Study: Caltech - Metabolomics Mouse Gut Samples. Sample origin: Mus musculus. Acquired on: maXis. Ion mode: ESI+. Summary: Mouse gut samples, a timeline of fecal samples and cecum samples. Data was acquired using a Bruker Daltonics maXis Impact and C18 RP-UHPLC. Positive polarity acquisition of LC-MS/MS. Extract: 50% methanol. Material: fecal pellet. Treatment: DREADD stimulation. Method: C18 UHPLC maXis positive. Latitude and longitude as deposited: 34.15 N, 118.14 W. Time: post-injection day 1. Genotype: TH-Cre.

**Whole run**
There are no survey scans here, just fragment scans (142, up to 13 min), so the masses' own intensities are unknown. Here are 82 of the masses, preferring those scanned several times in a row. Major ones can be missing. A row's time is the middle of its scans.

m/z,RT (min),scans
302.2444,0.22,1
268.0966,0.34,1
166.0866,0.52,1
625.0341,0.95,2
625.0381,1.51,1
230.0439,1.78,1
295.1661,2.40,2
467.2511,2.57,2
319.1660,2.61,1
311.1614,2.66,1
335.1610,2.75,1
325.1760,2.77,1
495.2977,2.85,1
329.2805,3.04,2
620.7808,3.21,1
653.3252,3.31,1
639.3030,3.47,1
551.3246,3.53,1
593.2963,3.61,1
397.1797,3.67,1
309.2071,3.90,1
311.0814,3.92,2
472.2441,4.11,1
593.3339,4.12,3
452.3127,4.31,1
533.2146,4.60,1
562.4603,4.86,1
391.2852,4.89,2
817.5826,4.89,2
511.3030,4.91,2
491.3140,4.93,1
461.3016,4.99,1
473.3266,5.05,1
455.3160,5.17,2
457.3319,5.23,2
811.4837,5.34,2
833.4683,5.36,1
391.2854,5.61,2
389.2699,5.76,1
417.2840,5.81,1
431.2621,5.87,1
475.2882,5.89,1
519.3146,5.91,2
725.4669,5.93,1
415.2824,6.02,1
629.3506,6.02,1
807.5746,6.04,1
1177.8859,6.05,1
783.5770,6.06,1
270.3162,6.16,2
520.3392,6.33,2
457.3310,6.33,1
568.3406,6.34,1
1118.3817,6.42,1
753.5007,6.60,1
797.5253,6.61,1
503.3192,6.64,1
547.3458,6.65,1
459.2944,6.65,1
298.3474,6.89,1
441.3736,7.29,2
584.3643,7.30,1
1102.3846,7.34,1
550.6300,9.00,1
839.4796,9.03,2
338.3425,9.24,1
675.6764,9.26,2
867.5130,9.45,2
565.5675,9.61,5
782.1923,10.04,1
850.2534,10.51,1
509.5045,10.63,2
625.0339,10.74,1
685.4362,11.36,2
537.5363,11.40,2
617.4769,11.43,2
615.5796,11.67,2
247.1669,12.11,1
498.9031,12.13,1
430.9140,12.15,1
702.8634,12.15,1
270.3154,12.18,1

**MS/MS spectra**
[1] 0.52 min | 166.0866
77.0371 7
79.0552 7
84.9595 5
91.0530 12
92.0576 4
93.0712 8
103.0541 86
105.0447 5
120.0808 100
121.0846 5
[M+H]+, C9H11NO2, c1cccc(CC(N)C(=O)O)c1, Phenylalanine [level 2]. Compound class: Carboxylic acids and derivatives.
Assigned peaks:
79.0552: C6H7+ (piece *c1ccccc1)
103.0541: C8H7+ (loss of CH5NO2)
120.0808: C8H10N+ phenylalanine immonium

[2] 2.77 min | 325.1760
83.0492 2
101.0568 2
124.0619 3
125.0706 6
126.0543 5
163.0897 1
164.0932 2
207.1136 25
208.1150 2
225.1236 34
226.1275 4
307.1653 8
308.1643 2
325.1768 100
Likely formula C16H24N2O5 ([M+H]+, ion C16H25N2O5+). A better scan would help confirm this.
Assigned peaks:
83.0492: C5H7O+
125.0706: C6H9N2O+
126.0543: C6H8NO2+
207.1136: C11H15N2O2+
225.1236: C11H17N2O3+
307.1653: C16H23N2O4+ (loss of H2O)
325.1768: C16H25N2O5+ precursor
Structure candidates for C16H24N2O5 [M+H]+, most likely first:
Z-DAP(BOC)-OL, CC(C)(C)OC(=O)NCC(CO)NC(=O)OCc1ccccc1, p=0.09
CC(C)(C)OC(=O)NC(CO)CNC(=O)OCc1ccccc1, p=0.06
none of these, p=0.85

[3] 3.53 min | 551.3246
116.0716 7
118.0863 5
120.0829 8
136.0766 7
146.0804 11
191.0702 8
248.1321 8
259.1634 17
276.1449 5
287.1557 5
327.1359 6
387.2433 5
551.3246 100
Likely formula C31H42N4O5 ([M+H]+, ion C31H43N4O5+).
Assigned peaks:
116.0716: C5H10NO2+
118.0863: C5H12NO2+
136.0766: C8H10NO+
191.0702: C11H11O3+
248.1321: C17H16N2+•
287.1557: C20H19N2+
387.2433: C26H31N2O+
551.3246: C31H43N4O5+ precursor
Structure candidates for C31H42N4O5 [M+H]+, most likely first:
COc1ccc(C=CC(=O)N2CCCCN(C=O)CCCNC(c3ccccc3)CC(=O)NCCC2)cc1OC (in silico), p=0.17
none of these, p=0.83

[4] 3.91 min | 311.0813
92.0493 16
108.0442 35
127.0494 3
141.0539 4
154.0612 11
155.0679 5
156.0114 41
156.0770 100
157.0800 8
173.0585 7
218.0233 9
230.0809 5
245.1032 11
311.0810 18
[M+H]+ of C12H14N4O4S, probably Sulfadimethoxine, COc1cc(NS(=O)(=O)c2ccc(N)cc2)nc(OC)n1. Class: Benzene and substituted derivatives.
Assigned peaks:
92.0493: C6H6N+ (piece *c1ccc(N)cc1)
108.0442: C6H6NO+
154.0612: C6H8N3O2+ (piece *Nc1cc(OC)nc(OC)n1)
156.0114: C6H6NO2S+ (piece *S(=O)(=O)c1ccc(N)cc1)
156.0770: C6H10N3O2+ (piece *Nc1cc(OC)nc(OC)n1)
218.0233: C6H8N3O4S+ (piece *S(=O)(=O)Nc1cc(OC)nc(OC)n1)
245.1032: C12H13N4O2+ (loss of H2O2S)
311.0810: C12H15N4O4S+ precursor
Structure candidates for C12H14N4O4S [M+H]+, most likely first:
Sulfadimethoxine, COc1cc(NS(=O)(=O)c2ccc(N)cc2)nc(OC)n1, p=0.79
sulphamoprine, COc1cc(OC)nc(NS(=O)(=O)c2ccc(N)cc2)n1, p=0.09
Sulfadoxine, COc1ncnc(NS(=O)(=O)c2ccc(N)cc2)c1OC, p=0.05
none of these, p=0.07

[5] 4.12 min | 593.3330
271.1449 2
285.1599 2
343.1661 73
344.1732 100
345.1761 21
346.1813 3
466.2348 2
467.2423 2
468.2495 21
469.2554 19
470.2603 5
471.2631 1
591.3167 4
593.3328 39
Likely formula C33H44N4O6 ([M+H]+, ion C33H45N4O6+). Class: Tetrapyrroles and derivatives.
Assigned peaks:
343.1661: C19H23N2O4+
344.1732: C19H24N2O4+•
468.2495: C26H34N3O5+
593.3328: C33H45N4O6+ precursor
Structure candidates for C33H44N4O6 [M+H]+, most likely first:
CCC1=C(C)C(=O)NC1CC1=NC(=Cc2[nH]c(CC3NC(=O)C(CC)C3C)c(C)c2CCC(=O)O)C(CCC(=O)O)=C1C (in silico), p=0.12
CCC=C(C)C(Cc1[nH]c(C=C2N=C(CC3NC(=O)C(C)=C3CC)C(C)=C2CCC(=O)O)c(CCC(=O)O)c1C)NC=O, p=0.04
none of these, p=0.84

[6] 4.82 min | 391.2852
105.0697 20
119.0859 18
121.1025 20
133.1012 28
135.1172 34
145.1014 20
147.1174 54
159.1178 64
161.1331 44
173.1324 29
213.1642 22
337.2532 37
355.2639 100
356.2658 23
Likely formula C24H38O4 ([M+H]+, ion C24H39O4+). Class: Steroids and steroid derivatives.
Assigned peaks:
105.0697: C8H9+
119.0859: C9H11+
133.1012: C10H13+
135.1172: C10H15+
145.1014: C11H13+
147.1174: C11H15+
159.1178: C12H15+
161.1331: C12H17+
173.1324: C13H17+
213.1642: C16H21+
337.2532: C24H33O+ (loss of 3 H2O)
355.2639: C24H35O2+ (loss of 2 H2O)
Structure candidates, most likely first:
CC(CCC(=O)O)C1CCC2C3CC(=O)C4CC(O)CCC4(C)C3CCC12C as [M+H]+, p=0.16
3beta,7beta-Dihydroxychol-5-en-24-oic Acid, CC(CCC(=O)O)C1CCC2C3C(O)C=C4CC(O)CCC4(C)C3CCC12C as [M+H]+, p=0.06
Muricholic acid, CC(CCC(=O)O)C1CCC2C3C(O)C(O)C4CC(O)CCC4(C)C3CCC12C as [M+H-H2O]+, p=0.04
12alpha-hydroxy-3-oxo-5beta-cholan-24-oate, CC(CCC(=O)O)C1CCC2C3CCC4CC(=O)CCC4(C)C3CC(O)C12C as [M+H]+, p=0.04
none of these, p=0.70

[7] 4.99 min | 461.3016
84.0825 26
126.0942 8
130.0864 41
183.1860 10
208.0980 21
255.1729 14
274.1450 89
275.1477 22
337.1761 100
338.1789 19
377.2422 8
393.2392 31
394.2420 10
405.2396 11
Likely formula C26H40N2O5 ([M+H]+, ion C26H41N2O5+).
Assigned peaks:
130.0864: C6H12NO2+
183.1860: C11H23N2+
208.0980: C11H14NO3+
274.1450: C16H20NO3+
337.1761: C17H25N2O5+
393.2392: C21H33N2O5+ (loss of C5H8)
405.2396: C22H33N2O5+ (loss of C4H8)

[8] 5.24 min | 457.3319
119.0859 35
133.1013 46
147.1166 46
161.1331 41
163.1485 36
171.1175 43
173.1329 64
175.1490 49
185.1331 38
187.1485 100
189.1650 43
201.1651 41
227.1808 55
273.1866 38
Likely formula C29H44O4 ([M+H]+, ion C29H45O4+).
Assigned peaks:
119.0859: C9H11+
133.1013: C10H13+
147.1166: C11H15+
161.1331: C12H17+
163.1485: C12H19+
171.1175: C13H15+
173.1329: C13H17+
175.1490: C13H19+
185.1331: C14H17+
187.1485: C14H19+
189.1650: C14H21+
201.1651: C15H21+
227.1808: C17H23+
Structure candidates for C29H44O4 [M+H]+, most likely first:
30-Norhederagenin, C=C1CCC2(C(=O)O)CCC3(C)C(=CCC4C5(C)CCC(O)C(C)(CO)C5CCC43C)C2C1, p=0.17
none of these, p=0.83

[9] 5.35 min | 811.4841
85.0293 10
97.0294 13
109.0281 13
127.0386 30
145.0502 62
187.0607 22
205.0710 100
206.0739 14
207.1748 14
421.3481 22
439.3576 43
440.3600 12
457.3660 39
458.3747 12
Likely formula C43H70O14 ([M+H]+, ion C43H71O14+). Class: Prenol lipids.
Assigned peaks:
85.0293: C4H5O2+
97.0294: C5H5O2+
109.0281: C6H5O2+
127.0386: C6H7O3+
145.0502: C6H9O4+
187.0607: C8H11O5+
205.0710: C8H13O6+
207.1748: C14H23O+
421.3481: C30H45O+
439.3576: C30H47O2+

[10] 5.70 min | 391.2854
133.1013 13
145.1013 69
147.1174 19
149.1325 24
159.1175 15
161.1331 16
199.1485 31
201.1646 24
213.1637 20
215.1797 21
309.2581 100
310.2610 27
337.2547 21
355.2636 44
Neutral formula C24H38O4 ([M+H]+); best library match 12-Ketolithocholic acid, SMILES CC(CCC(=O)O)C1CCC2C3CCC4CC(O)CCC4(C)C3CC(=O)C12C.
Assigned peaks:
133.1013: C10H13+
145.1013: C11H13+
147.1174: C11H15+
149.1325: C11H17+
159.1175: C12H15+
161.1331: C12H17+
199.1485: C15H19+
201.1646: C15H21+
213.1637: C16H21+
215.1797: C16H23+
309.2581: C23H33+
355.2636: C24H35O2+ (loss of 2 H2O)

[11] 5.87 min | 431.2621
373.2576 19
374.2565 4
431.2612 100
Likely formula C20H40O8 ([M+Na]+, ion C20H40NaO8+). Class: Carboxylic acids and derivatives.
Assigned peaks:
373.2576: C18H38NaO6+ (loss of C2H2O2)
431.2612: C20H40NaO8+ precursor
Structure candidates for C20H40O8 [M+Na]+, most likely first:
CCCCCCCCOCCOCCOCCOCCOCCOCC(=O)O, p=0.46
none of these, p=0.54

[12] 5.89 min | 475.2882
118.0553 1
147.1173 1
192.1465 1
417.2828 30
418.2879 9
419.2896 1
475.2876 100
[M+Na]+ of C22H44O9; best candidate, uncertain: CCCCCCCCOCCOCCOCCOCCOCCOCCOCC(=O)O. A better scan would help confirm this.
Assigned peaks:
417.2828: C20H42NaO7+ (loss of C2H2O2)
475.2876: C22H44NaO9+ precursor
Structure candidates for C22H44O9 [M+Na]+, most likely first:
CCCCCCCCOCCOCCOCCOCCOCCOCCOCC(=O)O, p=0.57
none of these, p=0.43

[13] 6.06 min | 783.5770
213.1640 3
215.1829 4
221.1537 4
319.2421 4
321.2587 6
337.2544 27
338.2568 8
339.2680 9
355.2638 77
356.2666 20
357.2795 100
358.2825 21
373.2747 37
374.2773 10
[M+H]+ of C48H78O8; a weak lead is CC(CCC(=O)O)C1CCC2C3C(O)CC4CC(OC(=O)CCC(C)C5CCC6C7C(O)CC8CC(O)CCC8(C)C7CC(O)C56C)CCC4(C)C3CCC12C or something close to it.
Assigned peaks:
319.2421: C24H31+
321.2587: C24H33+
337.2544: C24H33O+
339.2680: C24H35O+
355.2638: C24H35O2+
357.2795: C24H37O2+
373.2747: C24H37O3+
Structure candidates for C48H78O8 [M+H]+, most likely first:
CC(CCC(=O)O)C1CCC2C3C(O)CC4CC(OC(=O)CCC(C)C5CCC6C7C(O)CC8CC(O)CCC8(C)C7CC(O)C56C)CCC4(C)C3CCC12C, p=0.38
CC(CCC(=O)OC1CCC2(C)C(C1)CC(O)C1C2CC(O)C2(C)C(C(C)CCC(=O)O)CCC12)C1CCC2C3CCC4CC(O)CCC4(C)C3CC(O)C12C, p=0.10
CC(CCC(=O)OC1CCC2(C)C(C1)CC(O)C1C2CC(O)C2(C)C(C(C)CCC(=O)O)CCC12)C1CCC2C3C(O)CC4CC(O)CCC4(C)C3CCC12C, p=0.07
none of these, p=0.45

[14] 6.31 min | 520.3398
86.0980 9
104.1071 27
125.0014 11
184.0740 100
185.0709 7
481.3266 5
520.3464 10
lysophosphatidylcholine; LPC 18:2; C26H50NO7P; [M+H]+. Double-bond position and branching are not determined.
Assigned peaks:
104.1071: C5H14NO+
184.0740: C5H15NO4P+
520.3464: C26H51NO7P+ precursor

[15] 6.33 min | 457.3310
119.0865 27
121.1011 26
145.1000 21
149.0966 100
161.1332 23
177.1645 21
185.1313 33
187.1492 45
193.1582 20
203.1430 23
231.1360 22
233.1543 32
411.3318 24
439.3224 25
Likely formula C29H44O4 ([M+H]+, ion C29H45O4+).
Assigned peaks:
119.0865: C9H11+
121.1011: C9H13+
149.0966: C10H13O+
161.1332: C12H17+
177.1645: C13H21+
187.1492: C14H19+
193.1582: C13H21O+
203.1430: C14H19O+
233.1543: C15H21O2+
439.3224: C29H43O3+ (loss of H2O)
Structure candidates for C29H44O4 [M+H]+, most likely first:
30-Norhederagenin, C=C1CCC2(C(=O)O)CCC3(C)C(=CCC4C5(C)CCC(O)C(C)(CO)C5CCC43C)C2C1, p=0.11
CC(C)=CCCC1=C2C(CC3(C)C2CC(O)C2C4(C)CCC(O)C(C)C4CCC23C)OC1=O, p=0.04
none of these, p=0.85

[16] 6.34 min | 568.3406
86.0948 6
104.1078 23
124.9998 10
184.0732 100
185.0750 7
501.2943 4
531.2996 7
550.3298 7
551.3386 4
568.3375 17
lysophosphatidylcholine; LPC 22:6; C30H50NO7P; [M+H]+.
Assigned peaks:
104.1078: C5H14NO+
124.9998: C2H6O4P+
184.0732: C5H15NO4P+
550.3298: C30H49NO6P+ (loss of H2O)
568.3375: C30H51NO7P+ precursor

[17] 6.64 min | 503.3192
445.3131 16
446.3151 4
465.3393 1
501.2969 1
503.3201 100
Likely formula C24H48O9 ([M+Na]+, ion C24H48NaO9+). A better scan would help confirm this.
Assigned peaks:
445.3131: C22H46NaO7+ (loss of C2H2O2)
503.3201: C24H48NaO9+ precursor
Structure candidates for C24H48O9 [M+Na]+, most likely first:
CCCCCCCCCCOCCOCCOCCOCCOCCOCCOCC(=O)O, p=0.33
none of these, p=0.67

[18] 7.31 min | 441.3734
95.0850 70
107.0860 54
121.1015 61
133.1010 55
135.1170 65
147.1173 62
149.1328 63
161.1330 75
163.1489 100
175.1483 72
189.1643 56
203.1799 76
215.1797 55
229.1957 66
Soyaspongenol C, C30H48O2, [M+H]+, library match (level 2). SMILES OC1CCC2(C)C(CCC3(C)C2CC=C2C4CC(C)(C)C=CC4(C)CCC23C)C1(C)CO. Compound class: Lipids and lipid-like molecules > Prenol lipids.
Assigned peaks:
95.0850: C7H11+
107.0860: C8H11+
121.1015: C9H13+
133.1010: C10H13+
135.1170: C10H15+
147.1173: C11H15+
149.1328: C11H17+
161.1330: C12H17+
163.1489: C12H19+
175.1483: C13H19+
189.1643: C14H21+
203.1799: C15H23+
215.1797: C16H23+
229.1957: C17H25+

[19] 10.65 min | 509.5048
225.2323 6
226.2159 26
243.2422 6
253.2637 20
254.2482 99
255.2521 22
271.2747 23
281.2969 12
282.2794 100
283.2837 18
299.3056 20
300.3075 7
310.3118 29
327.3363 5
[M+H]+ of C32H64N2O2; a weak lead is N-[2-(tetradecanoylamino)ethyl]hexadecanamide, CCCCCCCCCCCCCCCC(=O)NCCNC(=O)CCCCCCCCCCCCC or something close to it.
Assigned peaks:
225.2323: C14H29N2+
253.2637: C16H33N2+
254.2482: C16H32NO+
271.2747: C16H35N2O+
282.2794: C18H36NO+
299.3056: C18H39N2O+
310.3118: C20H40NO+

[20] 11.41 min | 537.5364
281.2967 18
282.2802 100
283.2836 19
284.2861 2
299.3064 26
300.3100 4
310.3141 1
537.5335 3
[M+H]+ of C34H68N2O2; a weak lead is N-[2-(hexadecanoylamino)ethyl]hexadecanamide, CCCCCCCCCCCCCCCC(=O)NCCNC(=O)CCCCCCCCCCCCCCC or something close to it. Class: Fatty Acyls.
Assigned peaks:
281.2967: C18H37N2+
282.2802: C18H36NO+
299.3064: C18H39N2O+
537.5335: C34H69N2O2+ precursor

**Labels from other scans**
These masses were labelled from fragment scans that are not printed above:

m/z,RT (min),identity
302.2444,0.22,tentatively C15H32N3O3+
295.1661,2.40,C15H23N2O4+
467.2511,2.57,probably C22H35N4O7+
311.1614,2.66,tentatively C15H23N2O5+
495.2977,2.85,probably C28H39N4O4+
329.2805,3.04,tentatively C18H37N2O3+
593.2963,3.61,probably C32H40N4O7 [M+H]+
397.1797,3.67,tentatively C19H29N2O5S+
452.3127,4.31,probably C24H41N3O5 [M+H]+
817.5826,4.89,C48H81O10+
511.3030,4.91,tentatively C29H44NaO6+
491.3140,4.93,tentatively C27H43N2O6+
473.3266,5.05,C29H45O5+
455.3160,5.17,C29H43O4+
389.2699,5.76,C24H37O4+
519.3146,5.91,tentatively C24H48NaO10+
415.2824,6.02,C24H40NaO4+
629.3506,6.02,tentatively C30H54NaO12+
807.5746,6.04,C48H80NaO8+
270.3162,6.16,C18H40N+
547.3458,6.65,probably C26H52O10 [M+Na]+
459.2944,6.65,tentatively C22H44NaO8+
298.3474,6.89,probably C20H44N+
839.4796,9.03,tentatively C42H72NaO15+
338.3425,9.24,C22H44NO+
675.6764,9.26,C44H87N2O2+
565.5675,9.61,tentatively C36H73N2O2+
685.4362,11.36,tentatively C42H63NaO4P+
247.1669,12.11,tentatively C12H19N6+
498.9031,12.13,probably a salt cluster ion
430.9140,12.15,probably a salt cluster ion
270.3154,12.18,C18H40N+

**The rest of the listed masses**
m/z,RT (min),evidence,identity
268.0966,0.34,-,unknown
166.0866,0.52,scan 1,"putatively Phenylalanine, C9H11NO2 [M+H]+"
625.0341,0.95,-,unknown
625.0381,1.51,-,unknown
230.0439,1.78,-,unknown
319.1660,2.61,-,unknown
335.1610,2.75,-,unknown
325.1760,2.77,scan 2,probably C16H24N2O5 [M+H]+
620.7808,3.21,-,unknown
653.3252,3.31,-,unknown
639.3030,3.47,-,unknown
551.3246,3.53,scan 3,probably C31H42N4O5 [M+H]+
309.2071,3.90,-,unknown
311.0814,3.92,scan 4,"likely Sulfadimethoxine, C12H14N4O4S [M+H]+, often an added standard"
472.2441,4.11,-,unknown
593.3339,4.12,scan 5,probably C33H44N4O6 [M+H]+
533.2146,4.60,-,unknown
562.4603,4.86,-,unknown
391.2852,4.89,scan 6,probably C24H38O4 [M+H]+
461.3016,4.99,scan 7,probably C26H40N2O5 [M+H]+
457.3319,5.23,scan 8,probably C29H44O4 [M+H]+
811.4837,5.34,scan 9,probably C43H70O14 [M+H]+
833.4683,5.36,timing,probably [M+Na]+ of the molecule that gives 811.4837 (C43H70O14)
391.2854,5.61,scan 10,"putatively 12-Ketolithocholic acid, C24H38O4 [M+H]+"
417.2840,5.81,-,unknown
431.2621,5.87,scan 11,probably C20H40O8 [M+Na]+
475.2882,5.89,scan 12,"tentatively CCCCCCCCOCCOCCOCCOCCOCCOCCOCC(=O)O, C22H44O9 [M+Na]+, usually a lab contaminant"
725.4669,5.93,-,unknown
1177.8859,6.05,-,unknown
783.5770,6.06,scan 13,"tentatively CC(CCC(=O)O)C1CCC2C3C(O)CC4CC(OC(=O)CCC(C)C5CCC6C7C(O)CC8CC(O)CCC8(C)C7CC(O)C56C)CCC4(C)C3CCC12C or an isomer, C48H78O8 [M+H]+"
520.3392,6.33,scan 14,"LPC 18:2, C26H50NO7P [M+H]+"
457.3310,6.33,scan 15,probably C29H44O4 [M+H]+
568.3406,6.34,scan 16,"LPC 22:6, C30H50NO7P [M+H]+"
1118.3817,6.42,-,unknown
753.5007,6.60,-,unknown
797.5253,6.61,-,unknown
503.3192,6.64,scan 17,probably C24H48O9 [M+Na]+
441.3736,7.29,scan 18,"putatively Soyaspongenol C, C30H48O2 [M+H]+"
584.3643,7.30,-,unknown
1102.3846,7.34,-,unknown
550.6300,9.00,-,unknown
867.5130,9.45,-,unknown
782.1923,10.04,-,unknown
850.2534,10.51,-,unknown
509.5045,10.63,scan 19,"tentatively N-[2-(tetradecanoylamino)ethyl]hexadecanamide or an isomer, C32H64N2O2 [M+H]+, usually a lab contaminant"
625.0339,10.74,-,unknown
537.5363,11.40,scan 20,"tentatively N-[2-(hexadecanoylamino)ethyl]hexadecanamide or an isomer, C34H68N2O2 [M+H]+, usually a lab contaminant"
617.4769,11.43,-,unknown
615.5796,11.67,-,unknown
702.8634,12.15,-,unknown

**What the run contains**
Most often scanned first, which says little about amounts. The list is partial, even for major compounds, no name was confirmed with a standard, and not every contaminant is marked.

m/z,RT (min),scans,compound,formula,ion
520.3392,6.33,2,LPC 18:2,C26H50NO7P,[M+H]+
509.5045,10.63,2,"tentatively N-[2-(tetradecanoylamino)ethyl]hexadecanamide or an isomer, usually a lab contaminant",C32H64N2O2,[M+H]+
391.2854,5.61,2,putatively 12-Ketolithocholic acid,C24H38O4,[M+H]+
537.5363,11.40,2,"tentatively N-[2-(hexadecanoylamino)ethyl]hexadecanamide or an isomer, usually a lab contaminant",C34H68N2O2,[M+H]+
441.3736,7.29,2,putatively Soyaspongenol C,C30H48O2,[M+H]+
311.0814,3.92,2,"likely Sulfadimethoxine, often an added standard",C12H14N4O4S,[M+H]+
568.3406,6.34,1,LPC 22:6,C30H50NO7P,[M+H]+
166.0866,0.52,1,putatively Phenylalanine,C9H11NO2,[M+H]+
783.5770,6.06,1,tentatively CC(CCC(=O)O)C1CCC2C3C(O)CC4CC(OC(=O)CCC(C)C5CCC6C7C(O)CC8CC(O)CCC8(C)C7CC(O)C56C)CCC4(C)C3CCC12C or an isomer,C48H78O8,[M+H]+
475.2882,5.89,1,"tentatively CCCCCCCCOCCOCCOCCOCCOCCOCCOCC(=O)O, usually a lab contaminant",C22H44O9,[M+Na]+